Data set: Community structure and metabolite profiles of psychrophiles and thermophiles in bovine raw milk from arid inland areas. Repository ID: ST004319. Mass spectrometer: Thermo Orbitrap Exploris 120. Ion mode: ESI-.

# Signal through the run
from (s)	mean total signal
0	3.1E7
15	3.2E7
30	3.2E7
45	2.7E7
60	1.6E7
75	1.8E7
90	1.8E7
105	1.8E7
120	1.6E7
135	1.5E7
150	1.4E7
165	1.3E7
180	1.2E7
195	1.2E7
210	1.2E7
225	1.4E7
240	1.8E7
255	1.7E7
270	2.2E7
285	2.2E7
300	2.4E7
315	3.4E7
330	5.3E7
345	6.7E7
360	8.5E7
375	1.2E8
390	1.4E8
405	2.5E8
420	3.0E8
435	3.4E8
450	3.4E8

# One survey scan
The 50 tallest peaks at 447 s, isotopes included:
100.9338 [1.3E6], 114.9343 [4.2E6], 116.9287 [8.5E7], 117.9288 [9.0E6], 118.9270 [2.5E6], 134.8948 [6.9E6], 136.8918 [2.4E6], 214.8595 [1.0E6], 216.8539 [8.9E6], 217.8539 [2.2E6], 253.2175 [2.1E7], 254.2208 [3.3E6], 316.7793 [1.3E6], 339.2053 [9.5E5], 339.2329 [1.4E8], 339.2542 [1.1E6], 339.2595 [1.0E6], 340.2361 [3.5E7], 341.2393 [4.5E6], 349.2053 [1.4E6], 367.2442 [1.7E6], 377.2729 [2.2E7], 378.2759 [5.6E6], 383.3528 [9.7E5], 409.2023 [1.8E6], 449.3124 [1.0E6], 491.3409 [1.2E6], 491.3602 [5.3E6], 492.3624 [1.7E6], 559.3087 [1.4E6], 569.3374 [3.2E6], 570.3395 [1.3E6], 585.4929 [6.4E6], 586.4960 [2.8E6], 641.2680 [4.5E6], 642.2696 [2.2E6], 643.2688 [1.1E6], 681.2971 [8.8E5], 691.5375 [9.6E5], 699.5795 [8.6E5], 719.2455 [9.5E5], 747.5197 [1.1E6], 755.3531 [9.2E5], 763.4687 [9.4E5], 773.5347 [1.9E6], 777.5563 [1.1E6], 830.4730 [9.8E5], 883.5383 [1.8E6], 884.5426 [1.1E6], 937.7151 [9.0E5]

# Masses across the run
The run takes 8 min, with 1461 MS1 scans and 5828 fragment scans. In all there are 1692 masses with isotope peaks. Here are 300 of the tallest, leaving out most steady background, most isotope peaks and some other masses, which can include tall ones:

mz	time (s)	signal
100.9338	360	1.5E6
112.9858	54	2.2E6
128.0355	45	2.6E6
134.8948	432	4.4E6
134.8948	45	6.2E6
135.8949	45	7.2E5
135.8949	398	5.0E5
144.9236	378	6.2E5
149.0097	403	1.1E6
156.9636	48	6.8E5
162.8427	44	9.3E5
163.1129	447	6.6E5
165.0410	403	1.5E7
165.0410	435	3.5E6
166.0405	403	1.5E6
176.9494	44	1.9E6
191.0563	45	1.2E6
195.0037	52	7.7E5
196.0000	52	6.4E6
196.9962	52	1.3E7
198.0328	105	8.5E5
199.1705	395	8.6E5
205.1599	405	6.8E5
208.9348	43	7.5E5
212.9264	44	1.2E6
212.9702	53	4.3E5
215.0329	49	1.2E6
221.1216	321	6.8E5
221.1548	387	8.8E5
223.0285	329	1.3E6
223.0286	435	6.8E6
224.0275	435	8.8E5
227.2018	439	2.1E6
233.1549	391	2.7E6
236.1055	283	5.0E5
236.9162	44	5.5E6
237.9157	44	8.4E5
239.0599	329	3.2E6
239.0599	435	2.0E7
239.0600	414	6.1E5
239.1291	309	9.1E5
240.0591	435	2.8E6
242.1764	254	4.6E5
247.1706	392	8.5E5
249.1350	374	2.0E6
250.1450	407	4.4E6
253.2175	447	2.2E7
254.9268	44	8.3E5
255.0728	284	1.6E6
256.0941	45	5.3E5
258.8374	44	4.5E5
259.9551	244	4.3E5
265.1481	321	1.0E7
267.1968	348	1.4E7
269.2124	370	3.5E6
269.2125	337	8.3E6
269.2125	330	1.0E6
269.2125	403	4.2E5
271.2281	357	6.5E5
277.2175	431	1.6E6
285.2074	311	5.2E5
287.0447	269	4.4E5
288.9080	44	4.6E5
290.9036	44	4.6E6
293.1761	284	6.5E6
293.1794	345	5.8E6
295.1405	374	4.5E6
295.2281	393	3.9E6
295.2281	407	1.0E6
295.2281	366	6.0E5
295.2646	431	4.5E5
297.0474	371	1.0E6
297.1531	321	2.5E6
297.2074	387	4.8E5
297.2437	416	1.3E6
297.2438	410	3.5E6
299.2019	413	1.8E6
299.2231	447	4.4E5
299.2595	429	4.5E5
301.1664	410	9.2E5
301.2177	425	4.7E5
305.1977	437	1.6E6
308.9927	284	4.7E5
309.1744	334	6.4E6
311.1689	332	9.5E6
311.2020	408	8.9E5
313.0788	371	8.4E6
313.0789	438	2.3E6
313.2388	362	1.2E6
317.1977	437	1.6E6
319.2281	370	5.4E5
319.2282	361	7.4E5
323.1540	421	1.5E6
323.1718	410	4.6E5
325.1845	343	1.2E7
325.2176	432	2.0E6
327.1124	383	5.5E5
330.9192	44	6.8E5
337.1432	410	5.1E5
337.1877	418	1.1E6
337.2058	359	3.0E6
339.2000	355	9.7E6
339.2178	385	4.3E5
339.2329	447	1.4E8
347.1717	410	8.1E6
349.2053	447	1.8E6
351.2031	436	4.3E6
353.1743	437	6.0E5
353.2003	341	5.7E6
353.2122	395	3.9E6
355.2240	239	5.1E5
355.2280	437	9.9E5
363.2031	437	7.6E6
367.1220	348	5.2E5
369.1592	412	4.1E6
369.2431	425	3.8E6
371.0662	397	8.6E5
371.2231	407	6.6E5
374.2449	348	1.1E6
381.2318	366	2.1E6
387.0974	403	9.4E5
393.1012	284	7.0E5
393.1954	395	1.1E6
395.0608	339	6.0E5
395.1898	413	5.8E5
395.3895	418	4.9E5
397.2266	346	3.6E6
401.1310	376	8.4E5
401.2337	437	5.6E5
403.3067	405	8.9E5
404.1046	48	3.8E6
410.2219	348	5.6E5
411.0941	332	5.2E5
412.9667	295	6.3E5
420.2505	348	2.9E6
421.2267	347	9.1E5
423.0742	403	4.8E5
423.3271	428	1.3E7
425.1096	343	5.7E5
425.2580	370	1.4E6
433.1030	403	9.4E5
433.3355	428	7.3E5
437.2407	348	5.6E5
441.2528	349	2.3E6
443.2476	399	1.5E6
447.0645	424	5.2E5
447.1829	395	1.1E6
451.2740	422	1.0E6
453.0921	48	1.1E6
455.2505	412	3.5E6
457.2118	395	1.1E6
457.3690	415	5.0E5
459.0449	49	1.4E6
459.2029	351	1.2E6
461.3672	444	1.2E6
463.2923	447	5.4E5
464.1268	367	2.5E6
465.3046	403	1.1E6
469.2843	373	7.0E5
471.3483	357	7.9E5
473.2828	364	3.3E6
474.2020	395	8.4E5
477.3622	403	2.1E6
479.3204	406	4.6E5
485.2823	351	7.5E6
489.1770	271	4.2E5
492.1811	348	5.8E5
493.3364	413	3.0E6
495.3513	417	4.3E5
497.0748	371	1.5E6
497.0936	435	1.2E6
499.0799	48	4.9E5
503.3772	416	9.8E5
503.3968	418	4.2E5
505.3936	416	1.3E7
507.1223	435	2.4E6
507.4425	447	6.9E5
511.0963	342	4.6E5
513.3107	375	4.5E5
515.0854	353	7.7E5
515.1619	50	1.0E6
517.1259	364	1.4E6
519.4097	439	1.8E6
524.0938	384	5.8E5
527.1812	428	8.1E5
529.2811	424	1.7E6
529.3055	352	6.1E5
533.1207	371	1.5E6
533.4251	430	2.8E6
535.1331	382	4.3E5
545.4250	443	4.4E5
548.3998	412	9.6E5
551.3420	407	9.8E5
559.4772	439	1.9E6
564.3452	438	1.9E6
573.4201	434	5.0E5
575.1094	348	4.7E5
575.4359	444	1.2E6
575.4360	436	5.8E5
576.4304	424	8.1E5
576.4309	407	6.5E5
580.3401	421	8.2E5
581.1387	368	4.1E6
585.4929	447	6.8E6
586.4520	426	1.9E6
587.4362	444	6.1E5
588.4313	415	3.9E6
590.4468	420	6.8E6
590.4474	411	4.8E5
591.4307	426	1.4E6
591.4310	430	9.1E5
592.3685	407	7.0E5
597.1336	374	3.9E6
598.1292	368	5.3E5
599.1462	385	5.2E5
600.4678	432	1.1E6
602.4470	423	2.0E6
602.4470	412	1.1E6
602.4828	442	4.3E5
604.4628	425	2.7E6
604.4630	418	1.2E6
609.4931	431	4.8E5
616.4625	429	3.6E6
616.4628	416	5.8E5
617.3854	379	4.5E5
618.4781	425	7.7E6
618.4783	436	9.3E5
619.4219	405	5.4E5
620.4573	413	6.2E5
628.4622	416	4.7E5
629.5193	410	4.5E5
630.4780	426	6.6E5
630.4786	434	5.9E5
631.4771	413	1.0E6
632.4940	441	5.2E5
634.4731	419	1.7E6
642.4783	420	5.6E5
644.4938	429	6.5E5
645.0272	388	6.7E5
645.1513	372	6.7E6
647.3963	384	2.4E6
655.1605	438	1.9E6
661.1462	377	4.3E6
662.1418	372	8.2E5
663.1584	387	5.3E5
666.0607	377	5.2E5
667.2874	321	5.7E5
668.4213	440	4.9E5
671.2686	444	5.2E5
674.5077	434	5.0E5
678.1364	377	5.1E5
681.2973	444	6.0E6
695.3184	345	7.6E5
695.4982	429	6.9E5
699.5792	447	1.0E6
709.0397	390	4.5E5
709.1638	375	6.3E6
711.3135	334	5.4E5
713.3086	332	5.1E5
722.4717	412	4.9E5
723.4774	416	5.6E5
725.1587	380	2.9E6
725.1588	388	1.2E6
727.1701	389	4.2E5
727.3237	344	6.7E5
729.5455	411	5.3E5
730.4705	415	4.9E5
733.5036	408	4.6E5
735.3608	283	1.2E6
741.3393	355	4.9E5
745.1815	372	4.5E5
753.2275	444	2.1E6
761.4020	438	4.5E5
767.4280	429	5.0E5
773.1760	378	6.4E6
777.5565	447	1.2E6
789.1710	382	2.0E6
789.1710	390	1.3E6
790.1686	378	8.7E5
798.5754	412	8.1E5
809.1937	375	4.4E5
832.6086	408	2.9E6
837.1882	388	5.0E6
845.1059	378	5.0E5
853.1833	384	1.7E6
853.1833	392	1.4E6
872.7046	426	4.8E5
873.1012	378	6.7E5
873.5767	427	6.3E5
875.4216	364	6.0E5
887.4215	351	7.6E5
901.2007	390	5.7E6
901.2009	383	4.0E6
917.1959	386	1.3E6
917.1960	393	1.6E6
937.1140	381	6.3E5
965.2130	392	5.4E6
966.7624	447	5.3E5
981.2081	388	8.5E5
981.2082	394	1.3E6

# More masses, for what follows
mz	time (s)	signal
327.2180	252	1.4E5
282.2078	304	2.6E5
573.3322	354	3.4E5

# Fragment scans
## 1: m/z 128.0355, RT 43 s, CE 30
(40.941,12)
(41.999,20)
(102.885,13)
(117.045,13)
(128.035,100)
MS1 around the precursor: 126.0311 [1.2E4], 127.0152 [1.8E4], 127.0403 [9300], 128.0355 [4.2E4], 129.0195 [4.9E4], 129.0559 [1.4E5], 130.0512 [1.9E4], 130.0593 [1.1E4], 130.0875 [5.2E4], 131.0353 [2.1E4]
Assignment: C5H6NO3-; most likely C5H7NO3 as [M-H]-. No structure assigned.

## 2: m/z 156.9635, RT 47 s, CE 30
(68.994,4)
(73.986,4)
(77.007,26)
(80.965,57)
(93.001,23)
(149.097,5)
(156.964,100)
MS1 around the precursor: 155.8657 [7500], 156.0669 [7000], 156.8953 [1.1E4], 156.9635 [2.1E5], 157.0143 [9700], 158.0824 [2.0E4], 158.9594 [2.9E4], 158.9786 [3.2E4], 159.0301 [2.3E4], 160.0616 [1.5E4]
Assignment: [M-H]- of C2H6O4S2; best candidate, uncertain: 1-hydroxy-2-sulfosulfanylethane, O=S(=O)(O)SCCO.
Assigned peaks: 77.007: C2H5OS- (SO3 lost); 80.965: HO3S- (C2H4OS lost); 93.001: C2H5O2S- (O2S lost); 156.964: precursor
Candidates for C2H6O4S2 [M-H]-, with the chance of each: 1-hydroxy-2-sulfosulfanylethane, O=S(=O)(O)SCCO, p=0.66; sulfosulfanyloxyethane, CCOSS(=O)(=O)O, p=0.06; not listed, p=0.28

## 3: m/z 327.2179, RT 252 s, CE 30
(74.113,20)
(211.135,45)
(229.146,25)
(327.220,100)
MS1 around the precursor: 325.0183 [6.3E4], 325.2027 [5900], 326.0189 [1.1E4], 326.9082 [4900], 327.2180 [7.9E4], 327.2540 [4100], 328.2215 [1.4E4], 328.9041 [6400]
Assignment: Likely the lipid FA 18:2;O3 (C18H32O5, [M-H]-).

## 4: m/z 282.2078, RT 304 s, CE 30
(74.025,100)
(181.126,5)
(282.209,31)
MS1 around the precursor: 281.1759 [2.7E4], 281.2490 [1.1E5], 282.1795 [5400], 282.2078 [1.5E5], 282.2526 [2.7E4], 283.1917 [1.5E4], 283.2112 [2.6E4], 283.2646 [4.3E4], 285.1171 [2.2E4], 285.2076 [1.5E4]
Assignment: Tentatively the lipid FA 14:1 amide of glycine (C16H29NO3, [M-H]-). A better scan would help confirm this.
Assigned peaks: 74.025: C2H4NO2-; 282.209: precursor

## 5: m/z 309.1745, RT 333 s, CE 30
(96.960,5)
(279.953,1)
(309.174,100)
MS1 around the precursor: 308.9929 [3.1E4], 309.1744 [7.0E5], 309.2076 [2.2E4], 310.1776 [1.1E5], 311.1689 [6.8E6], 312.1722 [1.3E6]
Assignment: [M-H]- of C14H30O5S; probably C12-ae1s (tentative), CCCCCCCCCCCCOCCOS(=O)(=O)O or a near isomer. Likely class: Organic sulfuric acids and derivatives. A better scan would help confirm this.
Assigned peaks: 96.960: HO4S-; 309.174: precursor

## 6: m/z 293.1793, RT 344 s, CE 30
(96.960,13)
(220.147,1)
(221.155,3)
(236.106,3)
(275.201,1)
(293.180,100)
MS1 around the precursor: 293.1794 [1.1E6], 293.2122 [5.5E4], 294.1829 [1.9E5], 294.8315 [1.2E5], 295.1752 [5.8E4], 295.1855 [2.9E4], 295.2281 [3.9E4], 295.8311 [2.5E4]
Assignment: [M-H]- of C14H30O4S; a weak lead is Myristyl sulfate, CCCCCCCCCCCCCCOS(=O)(=O)O or something close to it. Likely class: Organic sulfuric acids and derivatives.
Assigned peaks: 96.960: HO4S- (C14H28 lost); 221.155: C14H21O2-; 293.180: precursor

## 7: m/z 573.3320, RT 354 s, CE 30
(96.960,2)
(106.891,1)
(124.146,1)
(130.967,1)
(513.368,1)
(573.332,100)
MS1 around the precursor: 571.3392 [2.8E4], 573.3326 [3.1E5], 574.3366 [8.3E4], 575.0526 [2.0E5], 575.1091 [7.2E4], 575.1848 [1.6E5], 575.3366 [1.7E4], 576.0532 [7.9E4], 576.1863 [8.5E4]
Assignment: [M-H]- of C26H54O11S; probably CCCCCCCCCCCCOCCOCCOCCOCCOCCOCCOCCOS(=O)(=O)O or a near isomer.

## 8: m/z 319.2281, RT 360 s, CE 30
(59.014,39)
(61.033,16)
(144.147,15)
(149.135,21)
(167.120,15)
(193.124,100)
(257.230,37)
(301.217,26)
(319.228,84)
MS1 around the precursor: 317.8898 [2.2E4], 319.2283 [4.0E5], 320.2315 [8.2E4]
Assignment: Tentatively the lipid FA 20:4;O (C20H32O3, [M-H]-). A better scan would help confirm this.
Assigned peaks: 59.014: C2H3O2-; 193.124: C12H17O2- (C8H14O lost); 301.217: C20H29O2- (H2O lost); 319.228: precursor

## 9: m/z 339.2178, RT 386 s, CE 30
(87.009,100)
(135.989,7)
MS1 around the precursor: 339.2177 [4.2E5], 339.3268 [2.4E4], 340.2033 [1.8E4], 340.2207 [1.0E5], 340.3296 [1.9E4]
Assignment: Tentatively the lipid FA 18:3;O (C18H30O3, [M+HCOO]-). This ion alone may not settle the call.
Assigned peaks: 87.009: C3H3O3-

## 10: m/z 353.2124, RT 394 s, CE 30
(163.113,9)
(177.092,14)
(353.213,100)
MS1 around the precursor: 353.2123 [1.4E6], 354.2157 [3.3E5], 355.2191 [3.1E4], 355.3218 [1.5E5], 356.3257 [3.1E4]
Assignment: C23H29O3-; most likely C23H30O3 as [M-H]-. No structure assigned.
Assigned peaks: 163.113: C11H15O- (C12H14O2 lost); 177.092: C11H13O2- (C12H16O lost); 353.213: precursor
Candidates for C23H30O3 [M-H]-, with the chance of each: Cc1cc(Cc2cc(C)cc(C(C)(C)C=O)c2O)c(O)c(C(C)(C)C)c1 (in silico), p=0.10; Cc1cc(C(C)(C)C)cc(Cc2cc(C(C)(C)C)cc(C=O)c2O)c1O, p=0.09; Cc1cc(Cc2cc(C=O)cc(C(C)(C)C)c2O)c(O)c(C(C)(C)C)c1 (in silico), p=0.04; bis(3-tert-butyl-2-hydroxy-5-methylphenyl)methanone, Cc1cc(C(=O)c2cc(C)cc(C(C)(C)C)c2O)c(O)c(C(C)(C)C)c1, p=0.03; not listed, p=0.74

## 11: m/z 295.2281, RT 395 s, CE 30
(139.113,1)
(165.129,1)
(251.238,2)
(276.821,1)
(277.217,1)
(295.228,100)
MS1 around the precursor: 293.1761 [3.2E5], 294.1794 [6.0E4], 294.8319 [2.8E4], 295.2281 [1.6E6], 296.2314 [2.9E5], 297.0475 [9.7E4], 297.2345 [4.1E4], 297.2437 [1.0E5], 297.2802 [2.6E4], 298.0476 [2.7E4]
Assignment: C18H31O3-; most likely C18H32O3 as [M-H]-. No structure assigned. Likely class: Fatty Acyls.
Assigned peaks: 139.113: C9H15O- (C9H16O2 lost); 165.129: C11H17O- (C7H14O2 lost); 251.238: C17H31O- (CO2 lost); 277.217: C18H29O2- (H2O lost); 295.228: precursor

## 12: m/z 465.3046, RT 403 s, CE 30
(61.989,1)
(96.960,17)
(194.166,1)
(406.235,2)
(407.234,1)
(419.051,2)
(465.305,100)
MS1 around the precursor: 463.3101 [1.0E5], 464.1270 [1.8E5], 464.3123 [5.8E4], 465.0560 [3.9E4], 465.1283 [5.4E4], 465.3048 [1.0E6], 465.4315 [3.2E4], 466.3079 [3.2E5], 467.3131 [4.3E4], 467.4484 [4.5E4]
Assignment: [M-H]- of C27H46O4S; best candidate, uncertain: cholesterol sulfate, CC(C)CCCC(C)C1CCC2C3CC=C4CC(OS(=O)(=O)O)CCC4(C)C3CCC12C. Likely class: Steroids and steroid derivatives.
Assigned peaks: 96.960: HO4S-; 465.305: precursor
Candidates for C27H46O4S [M-H]-, with the chance of each: cholesterol sulfate, CC(C)CCCC(C)C1CCC2C3CC=C4CC(OS(=O)(=O)O)CCC4(C)C3CCC12C, p=0.53; CC(CCC(C)(C)C)C1CCC2C3CC=C4CC(OS(=O)(=O)O)CCC4(C)C3CCC12C, p=0.07; CC(C)CCCC(C)C1CC2C3CC=C4CC(OS(=O)(=O)O)CCC4(C)C3CCC2(C)C1, p=0.05; 5a-cholest-7-en-3b-ol sulfate, CC(C)CCCC(C)C1CCC2C3=CCC4CC(OS(=O)(=O)O)CCC4(C)C3CCC21C, p=0.04; not listed, p=0.31

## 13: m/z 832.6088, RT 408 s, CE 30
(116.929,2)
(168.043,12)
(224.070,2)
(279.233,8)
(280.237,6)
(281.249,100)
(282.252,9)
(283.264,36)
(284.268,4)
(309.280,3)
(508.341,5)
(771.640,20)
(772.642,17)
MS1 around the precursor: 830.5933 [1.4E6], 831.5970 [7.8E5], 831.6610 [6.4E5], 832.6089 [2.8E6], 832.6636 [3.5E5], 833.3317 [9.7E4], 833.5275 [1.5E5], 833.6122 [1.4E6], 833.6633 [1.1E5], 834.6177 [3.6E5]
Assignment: Lipid PC 36:1 (C44H86NO8P, [M+HCOO]-); chains and positions are not fixed.
Assigned peaks: 168.043: C4H11NO4P-; 279.233: C18H31O2-; 281.249: C18H33O2-; 283.264: C18H35O2-; 508.341: C25H51NO7P-

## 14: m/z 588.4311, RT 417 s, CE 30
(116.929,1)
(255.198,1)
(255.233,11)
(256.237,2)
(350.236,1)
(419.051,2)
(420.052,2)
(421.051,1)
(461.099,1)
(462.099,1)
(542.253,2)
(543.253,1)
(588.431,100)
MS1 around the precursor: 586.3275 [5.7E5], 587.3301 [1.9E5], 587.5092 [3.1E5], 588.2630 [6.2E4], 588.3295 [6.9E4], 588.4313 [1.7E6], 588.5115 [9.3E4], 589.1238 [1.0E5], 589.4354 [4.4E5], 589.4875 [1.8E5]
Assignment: C32H62NO6S-; most likely C32H63NO6S as [M-H]-. No structure assigned.
Assigned peaks: 255.198: C15H27O3-; 255.233: C16H31O2-; 588.431: precursor

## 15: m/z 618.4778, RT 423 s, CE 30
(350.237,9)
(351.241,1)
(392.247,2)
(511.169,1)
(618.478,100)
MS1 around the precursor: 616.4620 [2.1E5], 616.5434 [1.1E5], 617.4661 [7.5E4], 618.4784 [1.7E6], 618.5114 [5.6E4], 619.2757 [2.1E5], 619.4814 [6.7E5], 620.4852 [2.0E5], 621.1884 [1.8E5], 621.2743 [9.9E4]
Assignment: C34H68NO6S-; most likely C34H69NO6S as [M-H]-. No structure assigned.
Assigned peaks: 350.237: C17H36NO4S-; 392.247: C19H38NO5S-; 618.478: precursor
Candidates for C34H69NO6S [M-H]-, with the chance of each: Sulfobacin A, CC(C)CCCCCCCCCCCC(O)CC(=O)NC(CS(=O)(=O)O)C(O)CCCCCCCCCCCC(C)C, p=0.49; not listed, p=0.51

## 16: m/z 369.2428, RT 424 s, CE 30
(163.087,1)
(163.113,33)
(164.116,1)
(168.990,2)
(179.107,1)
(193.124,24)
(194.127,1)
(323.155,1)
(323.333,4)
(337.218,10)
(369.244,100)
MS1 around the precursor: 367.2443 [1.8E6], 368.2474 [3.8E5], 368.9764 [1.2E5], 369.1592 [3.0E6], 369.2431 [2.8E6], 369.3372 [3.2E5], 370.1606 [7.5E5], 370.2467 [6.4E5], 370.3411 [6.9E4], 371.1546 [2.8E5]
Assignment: C24H33O3-; most likely C24H34O3 as [M-H]-. No structure assigned. Likely class: Benzene and substituted derivatives.
Assigned peaks: 163.113: C11H15O-; 193.124: C12H17O2- (C12H16O lost); 337.218: C23H29O2- (CH4O lost); 369.244: precursor

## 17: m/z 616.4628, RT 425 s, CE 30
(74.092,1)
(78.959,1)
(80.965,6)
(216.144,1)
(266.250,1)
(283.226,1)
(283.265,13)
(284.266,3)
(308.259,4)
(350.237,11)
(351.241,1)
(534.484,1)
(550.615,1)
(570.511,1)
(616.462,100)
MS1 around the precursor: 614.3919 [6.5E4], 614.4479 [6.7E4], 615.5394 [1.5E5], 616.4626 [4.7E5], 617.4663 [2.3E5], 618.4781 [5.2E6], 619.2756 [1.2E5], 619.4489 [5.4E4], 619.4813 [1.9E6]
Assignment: C34H66NO6S-; most likely C34H67NO6S as [M-H]-. No structure assigned. Likely class: Fatty Acyls.
Assigned peaks: 80.965: HO3S-; 216.144: C11H22NOS-; 266.250: C17H32NO-; 283.265: C18H35O2-; 308.259: C19H34NO2-; 350.237: C17H36NO4S-; 616.462: precursor
Candidates for C34H67NO6S [M-H]-, with the chance of each: CC(C)CCCCCCCC=CCCC(O)CC(=O)NC(CS(=O)(=O)O)C(O)CCCCCCCCCCCC(C)C, p=0.06; CCCCCCCCCC=CCCCCC(O)C(=O)NC(CS(=O)(=O)O)C(O)CCCCCCCCCCCCCC (in silico), p=0.04; not listed, p=0.90

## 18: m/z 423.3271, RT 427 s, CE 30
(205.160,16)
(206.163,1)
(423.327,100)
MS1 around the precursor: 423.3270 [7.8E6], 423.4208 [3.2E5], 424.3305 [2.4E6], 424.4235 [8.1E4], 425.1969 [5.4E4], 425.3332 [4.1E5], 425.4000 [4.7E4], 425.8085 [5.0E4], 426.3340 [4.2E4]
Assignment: C29H43O2-; most likely C29H44O2 as [M-H]-. No structure assigned.
Assigned peaks: 205.160: C14H21O-; 423.327: precursor
Candidates for C29H44O2 [M-H]-, with the chance of each: CC(C)(C)c1cc(Cc2cc(C(C)(C)C)cc(C(C)(C)C)c2O)c(O)c(C(C)(C)C)c1, p=0.21; Antioxidant 702, CC(C)(C)c1cc(Cc2cc(C(C)(C)C)c(O)c(C(C)(C)C)c2)cc(C(C)(C)C)c1O, p=0.08; CC(C)(C)CC(C)(C)c1ccc(O)c(Cc2cc(C(C)(C)CC(C)(C)C)ccc2O)c1, p=0.08; CC(C)(C)c1cc(O)c(Cc2c(O)cc(C(C)(C)C)cc2C(C)(C)C)c(C(C)(C)C)c1, p=0.04; not listed, p=0.59

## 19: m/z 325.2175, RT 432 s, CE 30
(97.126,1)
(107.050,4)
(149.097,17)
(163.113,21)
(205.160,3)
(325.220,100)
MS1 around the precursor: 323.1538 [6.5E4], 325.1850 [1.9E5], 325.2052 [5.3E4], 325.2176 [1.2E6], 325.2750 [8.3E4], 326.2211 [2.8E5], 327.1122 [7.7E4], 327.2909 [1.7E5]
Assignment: C22H29O2-; most likely C22H30O2 as [M-H]-. No structure assigned.
Assigned peaks: 107.050: C7H7O-; 149.097: C10H13O- (C12H16O lost); 163.113: C11H15O- (C11H14O lost); 205.160: C14H21O- (C8H8O lost); 325.220: precursor
Candidates for C22H30O2 [M-H]-, with the chance of each: Cc1cc(Cc2cc(C)cc(C(C)(C)C)c2O)c(O)c(C(C)C)c1, p=0.15; 2,4-ditert-butyl-6-[(2-hydroxy-5-methylphenyl)methyl]phenol, Cc1ccc(O)c(Cc2cc(C(C)(C)C)cc(C(C)(C)C)c2O)c1, p=0.06; 2,6-ditert-butyl-4-[(2-hydroxy-5-methylphenyl)methyl]phenol, Cc1ccc(O)c(Cc2cc(C(C)(C)C)c(O)c(C(C)(C)C)c2)c1, p=0.03; not listed, p=0.76

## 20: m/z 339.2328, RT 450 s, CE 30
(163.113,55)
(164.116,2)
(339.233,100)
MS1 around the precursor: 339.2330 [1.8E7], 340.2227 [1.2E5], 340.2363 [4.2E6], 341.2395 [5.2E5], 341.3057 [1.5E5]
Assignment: [M-H]- of C23H32O2, probably 2,2`-Methylenebis(6-tert-butyl-p-cresol), Cc1cc(Cc2cc(C)cc(C(C)(C)C)c2O)c(O)c(C(C)(C)C)c1.
Assigned peaks: 163.113: C11H15O- (*c1cc(C)cc(C(C)(C)C)c1O); 339.233: precursor
Candidates for C23H32O2 [M-H]-, with the chance of each: 2,2`-Methylenebis(6-tert-butyl-p-cresol), Cc1cc(Cc2cc(C)cc(C(C)(C)C)c2O)c(O)c(C(C)(C)C)c1, p=0.88; not listed, p=0.12

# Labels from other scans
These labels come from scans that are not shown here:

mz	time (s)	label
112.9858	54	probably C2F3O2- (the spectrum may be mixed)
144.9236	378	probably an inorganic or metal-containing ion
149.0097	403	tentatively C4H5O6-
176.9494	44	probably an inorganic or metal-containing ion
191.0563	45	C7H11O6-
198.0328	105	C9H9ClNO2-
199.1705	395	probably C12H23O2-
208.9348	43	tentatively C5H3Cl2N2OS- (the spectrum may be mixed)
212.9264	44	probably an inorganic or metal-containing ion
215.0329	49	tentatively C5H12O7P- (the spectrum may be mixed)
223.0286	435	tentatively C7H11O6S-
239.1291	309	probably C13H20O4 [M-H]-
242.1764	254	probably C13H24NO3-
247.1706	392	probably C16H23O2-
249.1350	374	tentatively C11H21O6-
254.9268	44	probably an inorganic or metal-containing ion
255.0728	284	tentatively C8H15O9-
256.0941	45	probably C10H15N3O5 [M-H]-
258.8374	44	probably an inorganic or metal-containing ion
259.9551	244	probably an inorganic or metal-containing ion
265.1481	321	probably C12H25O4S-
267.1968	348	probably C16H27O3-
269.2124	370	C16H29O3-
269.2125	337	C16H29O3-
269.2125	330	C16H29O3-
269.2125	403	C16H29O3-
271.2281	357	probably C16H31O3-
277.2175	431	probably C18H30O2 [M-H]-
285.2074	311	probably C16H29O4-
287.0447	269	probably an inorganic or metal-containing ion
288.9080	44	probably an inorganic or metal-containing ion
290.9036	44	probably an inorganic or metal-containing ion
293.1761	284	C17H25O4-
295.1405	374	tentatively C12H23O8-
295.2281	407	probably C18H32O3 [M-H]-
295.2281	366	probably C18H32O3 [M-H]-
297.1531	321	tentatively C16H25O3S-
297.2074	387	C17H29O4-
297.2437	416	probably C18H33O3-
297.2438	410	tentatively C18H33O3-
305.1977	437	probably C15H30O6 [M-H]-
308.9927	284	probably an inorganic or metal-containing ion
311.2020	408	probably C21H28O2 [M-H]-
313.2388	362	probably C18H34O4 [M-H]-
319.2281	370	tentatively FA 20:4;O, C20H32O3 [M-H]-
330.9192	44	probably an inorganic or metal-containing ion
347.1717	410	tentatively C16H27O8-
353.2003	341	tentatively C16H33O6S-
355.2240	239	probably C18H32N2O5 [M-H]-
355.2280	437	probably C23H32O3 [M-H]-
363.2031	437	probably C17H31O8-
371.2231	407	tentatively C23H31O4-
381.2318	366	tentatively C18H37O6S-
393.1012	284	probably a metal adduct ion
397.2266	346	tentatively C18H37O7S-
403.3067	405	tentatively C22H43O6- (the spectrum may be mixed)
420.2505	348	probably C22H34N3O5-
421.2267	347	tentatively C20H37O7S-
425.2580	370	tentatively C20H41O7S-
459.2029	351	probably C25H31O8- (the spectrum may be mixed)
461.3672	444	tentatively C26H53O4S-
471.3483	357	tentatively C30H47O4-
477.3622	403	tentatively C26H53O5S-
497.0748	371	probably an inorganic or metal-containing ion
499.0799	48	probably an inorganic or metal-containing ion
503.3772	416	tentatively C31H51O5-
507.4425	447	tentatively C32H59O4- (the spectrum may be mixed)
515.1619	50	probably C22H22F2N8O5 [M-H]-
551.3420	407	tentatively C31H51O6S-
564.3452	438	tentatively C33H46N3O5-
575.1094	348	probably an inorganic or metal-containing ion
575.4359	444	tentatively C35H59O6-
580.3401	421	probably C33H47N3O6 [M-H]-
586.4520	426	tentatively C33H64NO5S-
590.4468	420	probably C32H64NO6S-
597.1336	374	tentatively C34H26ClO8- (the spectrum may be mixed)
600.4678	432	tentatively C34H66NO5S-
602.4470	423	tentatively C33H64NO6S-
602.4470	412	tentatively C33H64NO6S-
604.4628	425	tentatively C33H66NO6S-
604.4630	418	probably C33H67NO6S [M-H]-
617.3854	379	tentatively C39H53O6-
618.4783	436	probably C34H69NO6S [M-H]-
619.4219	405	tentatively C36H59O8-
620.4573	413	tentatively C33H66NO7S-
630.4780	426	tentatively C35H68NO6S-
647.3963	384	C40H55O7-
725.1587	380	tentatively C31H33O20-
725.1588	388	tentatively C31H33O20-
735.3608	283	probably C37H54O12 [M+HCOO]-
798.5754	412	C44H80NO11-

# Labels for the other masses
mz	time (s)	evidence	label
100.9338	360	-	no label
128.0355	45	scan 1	probably C5H7NO3 [M-H]-
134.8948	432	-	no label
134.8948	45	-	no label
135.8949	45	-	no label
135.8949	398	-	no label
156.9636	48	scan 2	tentatively 1-hydroxy-2-sulfosulfanylethane, C2H6O4S2 [M-H]-
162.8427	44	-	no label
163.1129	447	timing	probably an in-source fragment of the molecule that gives 339.2329 (likely 2,2`-Methylenebis(6-tert-butyl-p-cresol)), usually a lab contaminant
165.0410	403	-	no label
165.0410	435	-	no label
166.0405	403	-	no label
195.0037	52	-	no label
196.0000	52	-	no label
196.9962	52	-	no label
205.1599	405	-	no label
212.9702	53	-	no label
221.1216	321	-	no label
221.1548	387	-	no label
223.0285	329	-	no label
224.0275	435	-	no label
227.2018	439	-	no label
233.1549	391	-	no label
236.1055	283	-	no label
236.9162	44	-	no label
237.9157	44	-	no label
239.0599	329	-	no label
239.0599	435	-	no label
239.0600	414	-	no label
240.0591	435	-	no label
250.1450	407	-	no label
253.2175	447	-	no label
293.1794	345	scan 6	tentatively Myristyl sulfate or an isomer, C14H30O4S [M-H]-, usually a lab contaminant
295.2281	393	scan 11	probably C18H32O3 [M-H]-
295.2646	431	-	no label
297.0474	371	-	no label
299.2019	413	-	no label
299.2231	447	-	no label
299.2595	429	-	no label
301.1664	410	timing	probably [M-H]- of the molecule that gives 347.1717 (tentatively C15H26O6)
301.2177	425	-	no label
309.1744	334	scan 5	likely C12-ae1s (tentative) or an isomer, C14H30O5S [M-H]-, usually a lab contaminant
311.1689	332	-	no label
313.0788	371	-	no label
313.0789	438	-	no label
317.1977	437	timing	probably [M-H]- of the molecule that gives 363.2031 (C16H30O6)
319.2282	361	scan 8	tentatively FA 20:4;O, C20H32O3 [M-H]-
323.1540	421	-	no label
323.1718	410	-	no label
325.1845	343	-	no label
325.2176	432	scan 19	probably C22H30O2 [M-H]-
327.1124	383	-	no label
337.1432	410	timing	probably [M+Cl]- of the molecule that gives 347.1717 (tentatively C15H26O6)
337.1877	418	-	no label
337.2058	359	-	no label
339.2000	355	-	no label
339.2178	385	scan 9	tentatively FA 18:3;O, C18H30O3 [M+HCOO]-
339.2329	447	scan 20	likely 2,2`-Methylenebis(6-tert-butyl-p-cresol), C23H32O2 [M-H]-, usually a lab contaminant
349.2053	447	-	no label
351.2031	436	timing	probably [M+HCOO]- of the molecule that gives 305.1977 (C15H30O6)
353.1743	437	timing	probably [M+Cl]- of the molecule that gives 363.2031 (C16H30O6)
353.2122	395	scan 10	probably C23H30O3 [M-H]-
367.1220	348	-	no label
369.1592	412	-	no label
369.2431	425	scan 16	probably C24H34O3 [M-H]-
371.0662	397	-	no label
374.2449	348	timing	probably [M-H]- of the molecule that gives 420.2505 (C21H33N3O3)
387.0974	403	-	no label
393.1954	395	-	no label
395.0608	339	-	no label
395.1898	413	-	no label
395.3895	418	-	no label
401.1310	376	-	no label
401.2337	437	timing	probably [M+HCOO]- of the molecule that gives 355.2280 (C23H32O3)
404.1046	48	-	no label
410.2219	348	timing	probably [M+Cl]- of the molecule that gives 420.2505 (C21H33N3O3)
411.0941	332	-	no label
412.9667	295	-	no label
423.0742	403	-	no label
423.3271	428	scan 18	probably C29H44O2 [M-H]-
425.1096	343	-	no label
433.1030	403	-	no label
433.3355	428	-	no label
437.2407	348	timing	probably [M+NO3]- of the molecule that gives 420.2505 (C21H33N3O3)
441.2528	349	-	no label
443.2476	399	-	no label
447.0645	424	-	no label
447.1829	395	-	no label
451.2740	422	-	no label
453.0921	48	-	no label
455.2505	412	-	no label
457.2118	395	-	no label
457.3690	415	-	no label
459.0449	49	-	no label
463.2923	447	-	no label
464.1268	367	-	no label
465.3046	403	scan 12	tentatively cholesterol sulfate, C27H46O4S [M-H]-
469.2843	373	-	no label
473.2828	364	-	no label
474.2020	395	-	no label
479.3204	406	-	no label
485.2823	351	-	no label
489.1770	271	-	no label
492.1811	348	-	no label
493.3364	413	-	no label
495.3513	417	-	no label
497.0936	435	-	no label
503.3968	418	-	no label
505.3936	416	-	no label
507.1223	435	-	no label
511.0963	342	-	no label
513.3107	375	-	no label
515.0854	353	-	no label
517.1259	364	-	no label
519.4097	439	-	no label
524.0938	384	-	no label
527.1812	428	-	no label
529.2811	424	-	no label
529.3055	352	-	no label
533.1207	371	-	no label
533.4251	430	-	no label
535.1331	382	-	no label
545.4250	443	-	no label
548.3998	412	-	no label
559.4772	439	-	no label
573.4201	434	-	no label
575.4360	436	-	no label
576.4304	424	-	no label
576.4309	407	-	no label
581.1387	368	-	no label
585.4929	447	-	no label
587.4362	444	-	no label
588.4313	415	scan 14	probably C32H63NO6S [M-H]-
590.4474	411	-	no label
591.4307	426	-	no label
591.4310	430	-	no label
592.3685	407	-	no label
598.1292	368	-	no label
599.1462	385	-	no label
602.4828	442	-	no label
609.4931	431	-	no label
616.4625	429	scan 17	probably C34H67NO6S [M-H]-
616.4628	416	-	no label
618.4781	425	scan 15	probably C34H69NO6S [M-H]-
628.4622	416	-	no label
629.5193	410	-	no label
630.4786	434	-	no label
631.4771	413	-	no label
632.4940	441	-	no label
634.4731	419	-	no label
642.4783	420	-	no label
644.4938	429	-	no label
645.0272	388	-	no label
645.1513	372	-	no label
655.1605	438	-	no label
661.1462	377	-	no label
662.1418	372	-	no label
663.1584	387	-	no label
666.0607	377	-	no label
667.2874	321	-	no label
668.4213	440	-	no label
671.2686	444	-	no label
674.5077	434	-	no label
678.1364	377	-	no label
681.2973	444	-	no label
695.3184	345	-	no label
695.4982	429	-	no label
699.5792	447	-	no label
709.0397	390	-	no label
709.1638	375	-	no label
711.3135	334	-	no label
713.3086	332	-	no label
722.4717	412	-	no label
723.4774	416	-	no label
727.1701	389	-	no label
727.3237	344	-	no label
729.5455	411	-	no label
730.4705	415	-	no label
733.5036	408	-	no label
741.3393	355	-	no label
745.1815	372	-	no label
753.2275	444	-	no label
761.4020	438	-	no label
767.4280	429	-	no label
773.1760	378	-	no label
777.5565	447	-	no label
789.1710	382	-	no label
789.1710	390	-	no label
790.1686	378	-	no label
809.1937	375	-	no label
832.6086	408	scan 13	PC 36:1, C44H86NO8P [M+HCOO]-
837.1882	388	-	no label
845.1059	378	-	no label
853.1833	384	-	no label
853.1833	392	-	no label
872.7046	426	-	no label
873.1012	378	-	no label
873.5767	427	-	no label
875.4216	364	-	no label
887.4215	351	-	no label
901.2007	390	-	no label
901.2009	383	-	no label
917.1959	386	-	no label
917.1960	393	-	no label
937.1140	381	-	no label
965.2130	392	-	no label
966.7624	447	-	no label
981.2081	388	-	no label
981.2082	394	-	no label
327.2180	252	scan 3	likely FA 18:2;O3, C18H32O5 [M-H]-
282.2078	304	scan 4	tentatively FA 14:1 amide of glycine, C16H29NO3 [M-H]-
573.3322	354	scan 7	likely CCCCCCCCCCCCOCCOCCOCCOCCOCCOCCOCCOS(=O)(=O)O or an isomer, C26H54O11S [M-H]-, usually a lab contaminant

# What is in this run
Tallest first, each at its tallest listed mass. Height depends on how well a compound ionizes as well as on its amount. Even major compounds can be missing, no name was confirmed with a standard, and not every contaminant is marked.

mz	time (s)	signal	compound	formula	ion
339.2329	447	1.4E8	likely 2,2`-Methylenebis(6-tert-butyl-p-cresol), usually a lab contaminant	C23H32O2	[M-H]-
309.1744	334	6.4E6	likely C12-ae1s (tentative) or an isomer, usually a lab contaminant	C14H30O5S	[M-H]-
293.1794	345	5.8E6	tentatively Myristyl sulfate or an isomer, usually a lab contaminant	C14H30O4S	[M-H]-
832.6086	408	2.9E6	PC 36:1	C44H86NO8P	[M+HCOO]-
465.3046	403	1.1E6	tentatively cholesterol sulfate	C27H46O4S	[M-H]-
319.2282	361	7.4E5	tentatively FA 20:4;O	C20H32O3	[M-H]-
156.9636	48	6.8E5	tentatively 1-hydroxy-2-sulfosulfanylethane	C2H6O4S2	[M-H]-
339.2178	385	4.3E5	tentatively FA 18:3;O	C18H30O3	[M+HCOO]-
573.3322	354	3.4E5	likely CCCCCCCCCCCCOCCOCCOCCOCCOCCOCCOCCOS(=O)(=O)O or an isomer, usually a lab contaminant	C26H54O11S	[M-H]-
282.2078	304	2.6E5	tentatively FA 14:1 amide of glycine	C16H29NO3	[M-H]-
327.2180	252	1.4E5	likely FA 18:2;O3	C18H32O5	[M-H]-